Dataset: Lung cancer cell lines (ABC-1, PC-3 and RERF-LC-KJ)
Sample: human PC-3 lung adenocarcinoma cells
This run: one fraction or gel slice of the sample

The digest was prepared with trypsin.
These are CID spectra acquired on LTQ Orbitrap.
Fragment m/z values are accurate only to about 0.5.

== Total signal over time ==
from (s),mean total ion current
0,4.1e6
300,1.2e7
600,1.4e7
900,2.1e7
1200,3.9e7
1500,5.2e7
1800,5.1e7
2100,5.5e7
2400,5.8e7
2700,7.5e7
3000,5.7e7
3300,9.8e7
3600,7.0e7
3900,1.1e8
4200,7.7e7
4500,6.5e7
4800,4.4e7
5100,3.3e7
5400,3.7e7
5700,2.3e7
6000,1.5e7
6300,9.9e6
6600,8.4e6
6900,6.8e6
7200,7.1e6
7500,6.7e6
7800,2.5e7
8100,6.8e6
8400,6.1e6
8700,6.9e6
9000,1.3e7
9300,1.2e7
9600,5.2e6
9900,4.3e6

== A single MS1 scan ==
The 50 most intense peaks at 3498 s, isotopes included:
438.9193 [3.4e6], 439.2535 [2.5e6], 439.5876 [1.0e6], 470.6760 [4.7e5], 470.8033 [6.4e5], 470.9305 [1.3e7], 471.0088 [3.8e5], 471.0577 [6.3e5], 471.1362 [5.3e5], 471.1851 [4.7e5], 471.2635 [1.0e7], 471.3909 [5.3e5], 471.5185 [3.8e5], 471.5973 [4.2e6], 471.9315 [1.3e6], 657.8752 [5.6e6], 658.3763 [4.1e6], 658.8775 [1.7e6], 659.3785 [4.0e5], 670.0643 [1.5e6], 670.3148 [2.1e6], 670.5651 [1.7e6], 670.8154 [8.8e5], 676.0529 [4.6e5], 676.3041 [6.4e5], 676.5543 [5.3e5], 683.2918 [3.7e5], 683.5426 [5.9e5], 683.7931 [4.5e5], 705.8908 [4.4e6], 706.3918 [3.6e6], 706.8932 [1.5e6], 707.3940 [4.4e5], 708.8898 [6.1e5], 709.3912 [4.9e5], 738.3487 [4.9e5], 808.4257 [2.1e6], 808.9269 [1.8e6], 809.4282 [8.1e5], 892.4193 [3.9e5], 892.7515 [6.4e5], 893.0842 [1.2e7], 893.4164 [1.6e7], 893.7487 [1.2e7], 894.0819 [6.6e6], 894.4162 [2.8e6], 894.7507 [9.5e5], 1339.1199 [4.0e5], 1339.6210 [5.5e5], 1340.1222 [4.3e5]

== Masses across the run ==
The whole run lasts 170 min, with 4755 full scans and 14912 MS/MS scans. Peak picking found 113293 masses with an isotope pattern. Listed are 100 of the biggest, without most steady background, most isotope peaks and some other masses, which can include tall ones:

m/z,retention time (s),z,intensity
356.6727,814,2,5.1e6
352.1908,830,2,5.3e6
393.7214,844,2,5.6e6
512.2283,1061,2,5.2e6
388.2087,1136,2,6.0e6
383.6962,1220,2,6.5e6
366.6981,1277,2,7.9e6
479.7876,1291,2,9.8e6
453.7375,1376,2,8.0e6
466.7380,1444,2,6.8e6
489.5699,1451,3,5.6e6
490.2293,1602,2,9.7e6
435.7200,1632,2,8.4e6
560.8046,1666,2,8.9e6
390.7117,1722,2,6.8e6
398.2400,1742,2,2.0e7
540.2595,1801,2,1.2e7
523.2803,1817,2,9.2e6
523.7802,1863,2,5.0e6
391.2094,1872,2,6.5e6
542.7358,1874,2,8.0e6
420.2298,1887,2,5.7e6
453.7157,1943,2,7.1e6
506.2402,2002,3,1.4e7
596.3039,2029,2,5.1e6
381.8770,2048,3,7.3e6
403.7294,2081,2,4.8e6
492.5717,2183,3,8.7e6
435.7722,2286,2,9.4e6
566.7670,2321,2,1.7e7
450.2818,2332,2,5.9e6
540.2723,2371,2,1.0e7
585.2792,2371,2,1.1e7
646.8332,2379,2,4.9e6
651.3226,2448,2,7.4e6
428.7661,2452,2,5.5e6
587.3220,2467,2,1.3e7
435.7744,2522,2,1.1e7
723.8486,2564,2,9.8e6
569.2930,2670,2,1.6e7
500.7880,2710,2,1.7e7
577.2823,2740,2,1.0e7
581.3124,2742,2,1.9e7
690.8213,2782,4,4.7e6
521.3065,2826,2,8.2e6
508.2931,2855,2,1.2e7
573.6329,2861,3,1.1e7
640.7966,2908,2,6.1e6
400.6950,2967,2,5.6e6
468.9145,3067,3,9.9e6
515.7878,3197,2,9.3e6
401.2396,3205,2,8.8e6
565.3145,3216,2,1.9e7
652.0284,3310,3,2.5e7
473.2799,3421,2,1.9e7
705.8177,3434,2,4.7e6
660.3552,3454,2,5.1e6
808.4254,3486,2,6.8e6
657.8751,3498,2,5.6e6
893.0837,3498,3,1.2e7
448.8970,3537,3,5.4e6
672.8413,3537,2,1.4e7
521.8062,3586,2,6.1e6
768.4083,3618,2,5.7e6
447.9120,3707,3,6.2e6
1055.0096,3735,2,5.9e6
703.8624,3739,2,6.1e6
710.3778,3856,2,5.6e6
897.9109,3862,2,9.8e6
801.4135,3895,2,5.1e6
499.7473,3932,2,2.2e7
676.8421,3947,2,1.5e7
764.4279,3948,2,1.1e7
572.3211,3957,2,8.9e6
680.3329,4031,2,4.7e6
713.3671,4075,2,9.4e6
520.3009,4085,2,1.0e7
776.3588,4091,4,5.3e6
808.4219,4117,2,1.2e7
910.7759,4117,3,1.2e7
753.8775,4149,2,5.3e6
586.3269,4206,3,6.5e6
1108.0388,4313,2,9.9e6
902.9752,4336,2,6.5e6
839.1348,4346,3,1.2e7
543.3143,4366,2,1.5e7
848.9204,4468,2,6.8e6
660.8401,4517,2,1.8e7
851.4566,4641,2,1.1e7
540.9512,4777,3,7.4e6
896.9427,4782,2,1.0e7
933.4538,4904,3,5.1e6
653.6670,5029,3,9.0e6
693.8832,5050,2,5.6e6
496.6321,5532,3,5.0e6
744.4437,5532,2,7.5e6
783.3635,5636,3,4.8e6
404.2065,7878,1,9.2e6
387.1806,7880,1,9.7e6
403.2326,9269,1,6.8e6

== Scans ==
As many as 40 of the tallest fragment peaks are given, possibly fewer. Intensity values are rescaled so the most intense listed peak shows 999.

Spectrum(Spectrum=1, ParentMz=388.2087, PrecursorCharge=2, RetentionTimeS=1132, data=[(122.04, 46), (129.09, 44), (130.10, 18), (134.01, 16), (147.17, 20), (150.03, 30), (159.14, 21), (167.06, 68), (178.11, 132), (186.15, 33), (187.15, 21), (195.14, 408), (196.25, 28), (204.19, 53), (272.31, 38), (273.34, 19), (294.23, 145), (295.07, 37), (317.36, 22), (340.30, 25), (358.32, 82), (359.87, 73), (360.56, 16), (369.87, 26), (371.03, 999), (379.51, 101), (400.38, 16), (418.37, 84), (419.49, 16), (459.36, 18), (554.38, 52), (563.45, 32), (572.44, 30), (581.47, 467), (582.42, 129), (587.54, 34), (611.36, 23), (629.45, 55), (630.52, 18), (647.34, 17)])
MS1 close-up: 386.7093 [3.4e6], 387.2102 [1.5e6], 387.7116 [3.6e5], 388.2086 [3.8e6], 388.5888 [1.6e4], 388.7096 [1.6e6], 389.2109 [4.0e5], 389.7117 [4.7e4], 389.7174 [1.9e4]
Leading candidate: GHYTIGK [0.99]
Labelled peaks: 581.47 (y5), 195.14 (b2), 582.42 (y5 13C), 379.51 (prec-H2O++), 418.37 (y4), 358.32 (b3), 359.87 (y6++), 629.45 (b6), 204.19 (y2), 554.38 (b5-H2O), 186.15 (y2-H2O), 563.45 (y5-H2O), 572.44 (b5), 340.30 (b3-H2O), 611.36 (b6-H2O), 317.36 (y3), 147.17 (y1), 630.52 (b6 13C), 459.36 (b4), 400.38 (y4-H2O), 419.49 (y4 13C)

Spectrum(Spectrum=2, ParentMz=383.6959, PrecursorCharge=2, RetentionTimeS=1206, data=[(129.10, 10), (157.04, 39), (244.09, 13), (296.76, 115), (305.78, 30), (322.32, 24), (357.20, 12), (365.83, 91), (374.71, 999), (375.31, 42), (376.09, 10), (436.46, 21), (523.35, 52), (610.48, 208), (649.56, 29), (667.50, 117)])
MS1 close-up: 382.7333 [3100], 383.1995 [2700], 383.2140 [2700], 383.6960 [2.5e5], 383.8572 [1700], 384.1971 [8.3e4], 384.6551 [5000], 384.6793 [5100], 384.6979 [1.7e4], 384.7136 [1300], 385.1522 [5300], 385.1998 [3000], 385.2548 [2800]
Leading candidate: VGSSNFR [0.99]
Labelled peaks: 374.71 (prec-H2O++), 610.48 (y5), 667.50 (y6), 296.76 (y5-H2O++), 523.35 (y4), 305.78 (y5++), 649.56 (y6-H2O), 322.32 (y2), 436.46 (y3)

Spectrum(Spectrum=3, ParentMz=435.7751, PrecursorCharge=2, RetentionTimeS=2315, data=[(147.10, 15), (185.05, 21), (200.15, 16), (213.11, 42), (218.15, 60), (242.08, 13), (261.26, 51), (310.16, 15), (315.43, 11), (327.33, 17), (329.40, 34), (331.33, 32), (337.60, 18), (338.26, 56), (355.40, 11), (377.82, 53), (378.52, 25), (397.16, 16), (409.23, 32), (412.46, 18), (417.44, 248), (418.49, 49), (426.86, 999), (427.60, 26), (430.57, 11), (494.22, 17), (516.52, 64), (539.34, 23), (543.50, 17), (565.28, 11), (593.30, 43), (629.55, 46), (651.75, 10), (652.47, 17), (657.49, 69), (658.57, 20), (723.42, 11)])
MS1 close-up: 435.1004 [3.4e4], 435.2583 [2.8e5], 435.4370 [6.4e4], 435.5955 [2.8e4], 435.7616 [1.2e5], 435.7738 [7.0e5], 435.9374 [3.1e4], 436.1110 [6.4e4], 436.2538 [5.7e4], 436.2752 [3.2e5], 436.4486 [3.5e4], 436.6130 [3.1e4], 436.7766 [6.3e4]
Leading candidate: QLIVGVNK [0.95]
Labelled peaks: 426.86 (prec-H2O++), 417.44 (y4), 516.52 (y5), 338.26 (b3-NH3), 261.26 (y2), 418.49 (y4 13C), 629.55 (y6)

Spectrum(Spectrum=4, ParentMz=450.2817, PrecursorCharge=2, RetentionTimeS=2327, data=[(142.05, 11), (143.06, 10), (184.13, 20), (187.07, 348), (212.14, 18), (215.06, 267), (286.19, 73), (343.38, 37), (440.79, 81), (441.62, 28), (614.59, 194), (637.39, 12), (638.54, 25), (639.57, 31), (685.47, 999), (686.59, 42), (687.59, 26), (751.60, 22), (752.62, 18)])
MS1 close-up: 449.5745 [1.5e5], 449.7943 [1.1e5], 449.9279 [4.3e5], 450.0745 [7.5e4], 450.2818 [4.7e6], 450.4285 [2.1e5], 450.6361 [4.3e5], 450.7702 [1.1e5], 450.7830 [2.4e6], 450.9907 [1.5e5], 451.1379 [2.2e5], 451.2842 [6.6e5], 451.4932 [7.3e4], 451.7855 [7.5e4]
Leading candidate: TIAPALVSK [0.90]
Labelled peaks: 685.47 (y7), 187.07 (a2), 215.06 (b2), 614.59 (y6), 440.79 (prec-H2O++), 286.19 (b3), 686.59 (y7 13C), 343.38 (y7++), 638.54 (a7)

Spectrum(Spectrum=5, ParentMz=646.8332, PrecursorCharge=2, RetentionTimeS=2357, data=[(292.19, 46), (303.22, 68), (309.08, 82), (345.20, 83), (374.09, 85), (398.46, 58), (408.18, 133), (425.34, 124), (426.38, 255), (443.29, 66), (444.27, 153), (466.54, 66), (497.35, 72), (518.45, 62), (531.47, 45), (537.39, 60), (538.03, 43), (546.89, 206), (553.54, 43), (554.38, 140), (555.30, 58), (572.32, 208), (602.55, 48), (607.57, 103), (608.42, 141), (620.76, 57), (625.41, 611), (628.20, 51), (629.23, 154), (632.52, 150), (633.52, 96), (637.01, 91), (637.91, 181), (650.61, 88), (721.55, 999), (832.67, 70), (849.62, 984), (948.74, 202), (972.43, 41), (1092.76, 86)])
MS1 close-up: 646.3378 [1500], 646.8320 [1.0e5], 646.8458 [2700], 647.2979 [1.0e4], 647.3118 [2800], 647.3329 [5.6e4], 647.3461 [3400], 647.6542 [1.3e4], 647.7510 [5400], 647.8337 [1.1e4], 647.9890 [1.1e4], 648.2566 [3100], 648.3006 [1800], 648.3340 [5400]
Leading candidate: SLGSVQAPSYGAR [0.99]
Labelled peaks: 721.55 (y7), 849.62 (y8), 625.41 (b7-H2O), 426.38 (b5-H2O), 572.32 (b6), 546.89 (y11++), 948.74 (y9), 637.91 (prec-H2O++), 444.27 (b5), 632.52 (y6-H2O), 554.38 (b6-H2O), 425.34 (y8++), 650.61 (y6), 1092.76 (y11), 345.20 (b4), 832.67 (y8-NH3), 303.22 (y3), 466.54 (y4), 518.45 (y10++), 553.54 (y5), 538.03 (y11-H2O++)

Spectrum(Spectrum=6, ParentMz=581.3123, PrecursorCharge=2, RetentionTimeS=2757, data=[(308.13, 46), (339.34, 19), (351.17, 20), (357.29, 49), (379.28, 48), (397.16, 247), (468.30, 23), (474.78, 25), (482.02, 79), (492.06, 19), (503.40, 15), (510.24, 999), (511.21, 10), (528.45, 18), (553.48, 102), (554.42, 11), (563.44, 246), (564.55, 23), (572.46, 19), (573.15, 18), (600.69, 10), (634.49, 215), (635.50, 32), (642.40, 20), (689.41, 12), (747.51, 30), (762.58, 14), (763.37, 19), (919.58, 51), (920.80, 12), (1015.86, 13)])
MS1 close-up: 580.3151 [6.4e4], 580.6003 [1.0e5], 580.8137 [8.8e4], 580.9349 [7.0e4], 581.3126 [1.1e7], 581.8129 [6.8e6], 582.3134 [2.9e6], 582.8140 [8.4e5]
Leading candidate: EITALAPSTMK [0.99]
Labelled peaks: 397.16 (b4-H2O), 563.44 (y5), 634.49 (y6), 919.58 (y9), 379.28 (y3), 635.50 (y6 13C), 747.51 (y7), 564.55 (y5 13C), 528.45 (b5)

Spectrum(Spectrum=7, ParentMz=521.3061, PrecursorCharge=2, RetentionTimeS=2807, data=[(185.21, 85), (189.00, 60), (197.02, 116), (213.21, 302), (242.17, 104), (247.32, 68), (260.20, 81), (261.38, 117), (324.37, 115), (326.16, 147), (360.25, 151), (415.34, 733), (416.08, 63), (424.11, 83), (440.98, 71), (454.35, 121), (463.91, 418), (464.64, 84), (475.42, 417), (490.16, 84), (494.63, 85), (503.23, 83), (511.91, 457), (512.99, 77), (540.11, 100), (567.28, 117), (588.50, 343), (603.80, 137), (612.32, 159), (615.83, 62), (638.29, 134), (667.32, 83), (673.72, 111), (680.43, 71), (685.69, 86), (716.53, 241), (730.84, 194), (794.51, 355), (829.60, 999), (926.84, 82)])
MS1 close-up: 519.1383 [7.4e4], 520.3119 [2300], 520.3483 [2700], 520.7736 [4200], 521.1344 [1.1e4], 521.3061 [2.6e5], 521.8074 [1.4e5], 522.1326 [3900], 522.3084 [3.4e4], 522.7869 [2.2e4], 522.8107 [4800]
Leading candidate: IVLQIDNAR [0.99]
Labelled peaks: 829.60 (y7), 415.34 (y7++), 511.91 (prec-H2O++), 475.42 (y4), 588.50 (y5), 213.21 (b2), 716.53 (y6), 360.25 (y3), 326.16 (b3), 454.35 (b4), 567.28 (b5), 185.21 (a2)

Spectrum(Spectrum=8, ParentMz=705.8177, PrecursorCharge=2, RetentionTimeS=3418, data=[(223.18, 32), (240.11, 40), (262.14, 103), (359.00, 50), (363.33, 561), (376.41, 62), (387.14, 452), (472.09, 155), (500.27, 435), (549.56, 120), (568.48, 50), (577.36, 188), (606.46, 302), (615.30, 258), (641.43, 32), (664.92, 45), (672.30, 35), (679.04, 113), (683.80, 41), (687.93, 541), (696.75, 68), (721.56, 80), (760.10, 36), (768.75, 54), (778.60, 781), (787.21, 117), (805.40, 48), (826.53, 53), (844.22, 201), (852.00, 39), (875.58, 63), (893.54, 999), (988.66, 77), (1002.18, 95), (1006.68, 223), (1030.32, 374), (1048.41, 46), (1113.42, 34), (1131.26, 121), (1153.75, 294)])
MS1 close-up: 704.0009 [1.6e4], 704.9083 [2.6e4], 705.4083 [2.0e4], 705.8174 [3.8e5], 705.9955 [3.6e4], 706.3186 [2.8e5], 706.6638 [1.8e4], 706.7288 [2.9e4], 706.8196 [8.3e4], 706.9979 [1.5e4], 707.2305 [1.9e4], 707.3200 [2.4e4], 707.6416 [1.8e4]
Leading candidate: EQFLDGDGWTSR [0.99]
Labelled peaks: 893.54 (y8), 778.60 (y7), 363.33 (y3), 606.46 (y5), 1153.75 (y10), 1006.68 (y9), 577.36 (y10++), 549.56 (y4), 721.56 (y6), 988.66 (y9-H2O), 875.58 (y8-H2O), 568.48 (y10-H2O++), 805.40 (b7), 641.43 (y11++)

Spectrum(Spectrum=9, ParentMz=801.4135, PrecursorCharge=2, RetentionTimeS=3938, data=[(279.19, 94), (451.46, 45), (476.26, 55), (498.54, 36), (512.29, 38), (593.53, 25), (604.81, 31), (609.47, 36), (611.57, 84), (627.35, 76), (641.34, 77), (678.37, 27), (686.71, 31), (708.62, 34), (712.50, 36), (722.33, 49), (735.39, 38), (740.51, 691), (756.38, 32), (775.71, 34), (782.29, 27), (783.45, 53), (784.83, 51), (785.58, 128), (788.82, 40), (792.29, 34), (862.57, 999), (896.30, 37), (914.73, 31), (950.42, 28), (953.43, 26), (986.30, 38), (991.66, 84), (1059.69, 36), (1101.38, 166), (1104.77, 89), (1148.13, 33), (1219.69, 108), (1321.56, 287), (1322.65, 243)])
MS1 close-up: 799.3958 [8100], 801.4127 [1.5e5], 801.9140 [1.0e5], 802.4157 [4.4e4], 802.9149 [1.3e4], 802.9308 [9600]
Leading candidate: AVLVDLEPGTMDSVR [0.90]
Labelled peaks: 862.57 (y8), 740.51 (b7), 1219.69 (y11), 1104.77 (y10), 611.57 (b6), 991.66 (y9), 476.26 (y4), 498.54 (b5), 712.50 (a7), 708.62 (y6), 593.53 (b6-H2O)

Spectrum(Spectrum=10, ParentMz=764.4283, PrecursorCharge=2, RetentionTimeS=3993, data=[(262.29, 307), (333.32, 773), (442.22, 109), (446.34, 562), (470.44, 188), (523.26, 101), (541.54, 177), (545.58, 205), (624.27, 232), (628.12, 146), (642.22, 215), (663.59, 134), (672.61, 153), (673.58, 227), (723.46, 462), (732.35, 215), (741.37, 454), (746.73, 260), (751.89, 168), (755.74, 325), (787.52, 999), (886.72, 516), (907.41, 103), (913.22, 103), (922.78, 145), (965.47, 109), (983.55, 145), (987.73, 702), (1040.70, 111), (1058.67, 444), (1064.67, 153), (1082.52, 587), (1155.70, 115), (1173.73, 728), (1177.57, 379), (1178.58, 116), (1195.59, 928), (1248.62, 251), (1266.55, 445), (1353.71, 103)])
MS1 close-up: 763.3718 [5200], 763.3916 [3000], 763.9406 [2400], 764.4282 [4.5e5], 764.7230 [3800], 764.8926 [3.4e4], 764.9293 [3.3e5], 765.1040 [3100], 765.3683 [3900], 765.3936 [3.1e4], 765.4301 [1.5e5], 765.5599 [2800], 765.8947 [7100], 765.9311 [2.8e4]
Leading candidate: LAAVDATVNQVLASR [0.99]
Labelled peaks: 787.52 (y7), 1195.59 (b12), 333.32 (y3), 1173.73 (y11), 987.73 (y9), 1082.52 (b11), 446.34 (y4), 886.72 (y8), 723.46 (b8-H2O), 741.37 (b8), 1058.67 (y10), 755.74 (prec-H2O++), 262.29 (y2), 1248.62 (b13-H2O), 624.27 (b7-H2O), 673.58 (y6), 642.22 (b7), 545.58 (y5), 470.44 (b5), 541.54 (b6), 672.61 (y13++), 1064.67 (b11-H2O), 628.12 (y12-H2O++), 983.55 (b10), 663.59 (y13-H2O++), 1155.70 (y11-H2O), 1040.70 (y10-H2O), 965.47 (b10-H2O), 442.22 (a5), 1353.71 (b14), 523.26 (b6-H2O)

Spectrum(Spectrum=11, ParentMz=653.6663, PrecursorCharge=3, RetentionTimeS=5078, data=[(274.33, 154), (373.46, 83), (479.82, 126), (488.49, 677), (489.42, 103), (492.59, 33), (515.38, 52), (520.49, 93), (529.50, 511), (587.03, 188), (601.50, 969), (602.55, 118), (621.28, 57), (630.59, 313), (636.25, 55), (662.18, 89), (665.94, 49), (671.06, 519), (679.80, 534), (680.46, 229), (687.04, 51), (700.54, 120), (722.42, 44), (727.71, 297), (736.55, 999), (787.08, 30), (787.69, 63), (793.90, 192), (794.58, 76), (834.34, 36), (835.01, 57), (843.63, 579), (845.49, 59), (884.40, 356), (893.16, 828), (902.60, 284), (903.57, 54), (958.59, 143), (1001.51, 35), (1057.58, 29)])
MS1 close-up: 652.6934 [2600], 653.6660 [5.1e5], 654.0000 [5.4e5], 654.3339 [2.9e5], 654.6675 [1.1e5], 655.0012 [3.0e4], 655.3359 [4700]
Leading candidate: GHYTEGAELVDSVLDVVR [0.99]
Labelled peaks: 736.55 (b14++), 601.50 (y5), 893.16 (b17++), 488.49 (y4), 843.63 (b16++), 679.80 (b13++), 671.06 (b13-H2O++), 529.50 (b10++), 630.59 (b12++), 727.71 (b14-H2O++), 902.60 (y8), 793.90 (b15++), 587.03 (b11++), 274.33 (y2), 958.59 (b9), 479.82 (b9++), 700.54 (y6), 602.55 (y5 13C), 489.42 (y4 13C), 520.49 (b10-H2O++), 373.46 (y3), 787.69 (y7), 845.49 (b8), 903.57 (y8 13C), 492.59 (y9-H2O++), 1057.58 (b10)

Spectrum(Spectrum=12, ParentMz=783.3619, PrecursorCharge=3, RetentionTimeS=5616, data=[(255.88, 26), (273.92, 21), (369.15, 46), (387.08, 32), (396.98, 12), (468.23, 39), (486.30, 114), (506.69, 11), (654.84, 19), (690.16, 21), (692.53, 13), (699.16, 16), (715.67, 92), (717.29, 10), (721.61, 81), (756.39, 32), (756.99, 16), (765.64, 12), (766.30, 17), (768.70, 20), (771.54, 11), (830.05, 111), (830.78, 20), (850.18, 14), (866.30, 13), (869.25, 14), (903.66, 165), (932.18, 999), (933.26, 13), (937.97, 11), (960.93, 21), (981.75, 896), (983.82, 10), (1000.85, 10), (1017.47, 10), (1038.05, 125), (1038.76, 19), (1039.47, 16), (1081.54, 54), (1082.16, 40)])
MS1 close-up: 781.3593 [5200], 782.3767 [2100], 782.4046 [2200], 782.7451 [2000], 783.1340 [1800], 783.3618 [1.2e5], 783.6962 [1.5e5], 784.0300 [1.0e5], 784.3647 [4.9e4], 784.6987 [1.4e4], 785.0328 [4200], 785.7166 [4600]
Leading candidate: DASIVGFFDDSFSEAHSEFLK [0.90]
Labelled peaks: 932.18 (y16++), 981.75 (y17++), 903.66 (y15++), 1038.05 (y18++), 486.30 (b5), 830.05 (y14++), 715.67 (y19-H2O+++ or y19-NH3+++), 721.61 (y19+++), 1081.54 (y19++), 369.15 (b4-H2O), 468.23 (b5-H2O), 756.39 (y13++), 387.08 (b4), 255.88 (b3-H2O), 690.16 (b7), 273.92 (b3)

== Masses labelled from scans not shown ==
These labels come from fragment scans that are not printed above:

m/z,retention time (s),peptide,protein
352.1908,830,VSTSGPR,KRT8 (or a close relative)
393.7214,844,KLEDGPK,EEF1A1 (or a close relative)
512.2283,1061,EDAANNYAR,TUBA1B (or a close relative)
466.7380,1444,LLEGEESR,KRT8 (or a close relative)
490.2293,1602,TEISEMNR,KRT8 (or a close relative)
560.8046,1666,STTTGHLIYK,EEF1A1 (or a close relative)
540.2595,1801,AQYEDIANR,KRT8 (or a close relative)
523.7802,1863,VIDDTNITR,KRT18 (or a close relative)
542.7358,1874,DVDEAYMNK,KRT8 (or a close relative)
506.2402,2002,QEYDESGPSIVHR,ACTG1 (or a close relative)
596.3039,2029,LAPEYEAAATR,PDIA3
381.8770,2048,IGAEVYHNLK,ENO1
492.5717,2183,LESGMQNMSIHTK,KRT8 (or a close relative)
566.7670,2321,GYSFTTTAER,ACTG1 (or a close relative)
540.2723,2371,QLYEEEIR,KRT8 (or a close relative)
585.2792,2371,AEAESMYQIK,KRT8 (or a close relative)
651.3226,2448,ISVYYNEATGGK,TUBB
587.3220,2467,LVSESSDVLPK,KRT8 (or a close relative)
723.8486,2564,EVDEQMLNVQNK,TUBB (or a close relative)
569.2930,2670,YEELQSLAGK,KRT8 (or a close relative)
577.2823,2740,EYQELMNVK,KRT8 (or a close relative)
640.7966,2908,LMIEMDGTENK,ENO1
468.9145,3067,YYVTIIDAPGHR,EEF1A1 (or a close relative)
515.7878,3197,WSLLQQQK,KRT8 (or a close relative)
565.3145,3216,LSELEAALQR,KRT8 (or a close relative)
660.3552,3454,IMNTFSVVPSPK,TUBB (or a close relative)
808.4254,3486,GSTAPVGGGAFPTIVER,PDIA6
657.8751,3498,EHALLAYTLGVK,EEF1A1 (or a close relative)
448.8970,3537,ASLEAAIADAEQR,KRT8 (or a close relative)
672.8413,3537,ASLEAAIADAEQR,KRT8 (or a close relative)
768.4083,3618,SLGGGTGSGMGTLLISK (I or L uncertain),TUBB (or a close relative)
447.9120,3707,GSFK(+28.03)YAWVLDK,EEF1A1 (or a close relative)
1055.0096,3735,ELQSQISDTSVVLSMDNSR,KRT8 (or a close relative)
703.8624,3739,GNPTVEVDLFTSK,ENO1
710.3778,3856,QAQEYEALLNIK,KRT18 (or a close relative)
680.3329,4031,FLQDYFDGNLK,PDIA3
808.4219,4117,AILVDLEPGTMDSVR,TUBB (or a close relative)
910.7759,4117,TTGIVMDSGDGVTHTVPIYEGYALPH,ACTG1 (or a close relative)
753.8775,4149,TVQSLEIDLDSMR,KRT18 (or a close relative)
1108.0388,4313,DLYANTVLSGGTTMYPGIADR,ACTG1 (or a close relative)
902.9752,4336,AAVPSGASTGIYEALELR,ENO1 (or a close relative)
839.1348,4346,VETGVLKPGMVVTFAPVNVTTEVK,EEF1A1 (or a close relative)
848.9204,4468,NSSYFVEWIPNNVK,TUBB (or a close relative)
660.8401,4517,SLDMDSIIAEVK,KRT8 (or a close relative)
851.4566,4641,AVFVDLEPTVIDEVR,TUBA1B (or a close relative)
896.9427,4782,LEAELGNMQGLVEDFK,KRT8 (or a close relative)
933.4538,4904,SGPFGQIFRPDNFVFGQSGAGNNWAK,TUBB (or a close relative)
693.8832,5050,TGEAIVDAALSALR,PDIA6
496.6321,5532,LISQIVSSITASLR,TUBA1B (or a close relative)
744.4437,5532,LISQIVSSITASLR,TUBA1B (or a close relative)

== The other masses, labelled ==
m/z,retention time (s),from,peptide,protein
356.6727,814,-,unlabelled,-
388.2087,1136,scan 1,GHYTIGK,TUBA1B (or a close relative)
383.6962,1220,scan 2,VGSSNFR,KRT8 (or a close relative)
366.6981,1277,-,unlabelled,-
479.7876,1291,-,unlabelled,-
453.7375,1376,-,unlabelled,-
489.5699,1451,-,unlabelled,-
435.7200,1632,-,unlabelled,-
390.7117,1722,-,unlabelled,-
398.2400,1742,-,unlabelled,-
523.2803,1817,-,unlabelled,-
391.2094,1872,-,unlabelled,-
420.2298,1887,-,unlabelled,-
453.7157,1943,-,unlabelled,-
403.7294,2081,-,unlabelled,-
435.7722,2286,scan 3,QLIVGVNK,EEF1A1 (or a close relative)
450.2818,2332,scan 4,TIAPALVSK,ENO1
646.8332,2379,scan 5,SLGSVQAPSYGAR,KRT18 (or a close relative)
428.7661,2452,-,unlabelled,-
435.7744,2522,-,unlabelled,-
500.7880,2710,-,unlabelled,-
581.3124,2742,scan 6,EITALAPSTMK,ACTG1 (or a close relative)
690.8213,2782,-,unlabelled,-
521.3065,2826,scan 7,IVLQIDNAR,KRT19 (or a close relative)
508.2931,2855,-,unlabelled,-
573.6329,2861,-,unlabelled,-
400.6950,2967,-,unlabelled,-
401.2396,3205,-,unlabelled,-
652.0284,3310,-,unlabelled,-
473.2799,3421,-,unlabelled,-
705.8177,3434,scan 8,EQFLDGDGWTSR,CALR
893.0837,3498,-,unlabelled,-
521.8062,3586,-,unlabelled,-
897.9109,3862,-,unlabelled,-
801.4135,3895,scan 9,AVLVDLEPGTMDSVR,TUBB4B (or a close relative)
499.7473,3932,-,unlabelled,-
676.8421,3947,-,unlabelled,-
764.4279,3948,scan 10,LAAVDATVNQVLASR,PDIA6
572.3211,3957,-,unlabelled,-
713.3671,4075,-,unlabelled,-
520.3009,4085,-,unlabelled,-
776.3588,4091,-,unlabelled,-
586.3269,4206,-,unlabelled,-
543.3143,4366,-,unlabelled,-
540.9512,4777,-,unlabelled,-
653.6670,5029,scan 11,GHYTEGAELVDSVLDVVR,TUBB (or a close relative)
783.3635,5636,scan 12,DASIVGFFDDSFSEAHSEFLK,PDIA3
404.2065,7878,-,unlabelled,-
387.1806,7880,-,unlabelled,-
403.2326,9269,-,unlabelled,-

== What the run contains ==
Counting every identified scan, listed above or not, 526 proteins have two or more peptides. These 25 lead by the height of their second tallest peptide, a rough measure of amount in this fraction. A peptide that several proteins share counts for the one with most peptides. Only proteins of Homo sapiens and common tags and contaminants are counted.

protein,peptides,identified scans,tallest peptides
"Keratin, type II cytoskeletal 8 (KRT8, P05787)",51,133,1.9e7 1.9e7 1.8e7
"Actin, cytoplasmic 2 (ACTG1, P63261) (or a close relative)",30,109,2.1e7 1.9e7 1.8e7
"Elongation factor 1-alpha 1 (EEF1A1, P68104) (or a close relative)",22,106,1.5e7 1.5e7 1.2e7
"Tubulin alpha-1B chain (TUBA1B, P68363) (or a close relative)",34,78,1.3e7 1.2e7 1.1e7
"Tubulin beta chain (TUBB, P07437)",30,77,1.2e7 9.8e6 9.0e6
"Protein disulfide-isomerase A6 (PDIA6, Q15084)",15,31,1.1e7 6.8e6 5.6e6
"Alpha-enolase (ENO1, P06733)",24,92,7.3e6 6.5e6 6.1e6
"Keratin, type I cytoskeletal 18 (KRT18, P05783)",32,77,5.6e6 5.3e6 5.0e6
"Protein disulfide-isomerase A3 (PDIA3, P30101)",22,43,5.1e6 4.8e6 4.7e6
"Keratin, type I cytoskeletal 19 (KRT19, P08727)",33,51,8.2e6 4.6e6 2.1e6
"Calreticulin (CALR, P27797)",31,53,4.7e6 4.1e6 4.0e6
"Trypsin (P00761, Sus scrofa), a common contaminant",6,12,8.5e6 3.3e6 1.1e6
"Tubulin beta-4B chain (TUBB4B, P68371)",6,9,5.1e6 3.3e6 2.1e6
"ATP synthase F(1) complex subunit beta, mitochondrial (ATP5F1B, P06576)",30,62,3.2e6 2.9e6 2.9e6
"Eukaryotic initiation factor 4A-I (EIF4A1, P60842)",18,27,2.2e6 2.2e6 2.1e6
"Elongation factor 1-gamma (EEF1G, P26641)",17,25,3.5e6 2.1e6 2.1e6
"Nucleosome assembly protein 1-like 1 (NAP1L1, P55209)",12,14,2.4e6 2.1e6 1.4e6
"Serpin H1 (SERPINH1, P50454)",20,31,2.0e6 2.0e6 1.7e6
"Protein disulfide-isomerase (P4HB, P07237)",32,46,2.0e6 1.9e6 1.6e6
"ATP synthase F(1) complex subunit alpha, mitochondrial (ATP5F1A, P25705)",23,29,2.2e6 1.9e6 1.9e6
"Rab GDP dissociation inhibitor beta (GDI2, P50395)",23,31,1.8e6 1.6e6 1.1e6
"Heterogeneous nuclear ribonucleoprotein F (HNRNPF, P52597)",15,23,1.6e6 1.4e6 9.7e5
"Y-box-binding protein 1 (YBX1, P67809)",12,22,1.6e6 1.4e6 1.1e6
"NSFL1 cofactor p47 (NSFL1C, Q9UNZ2)",19,23,1.4e6 1.3e6 1.2e6
"Argininosuccinate synthase (ASS1, P00966)",18,28,1.4e6 1.2e6 1.1e6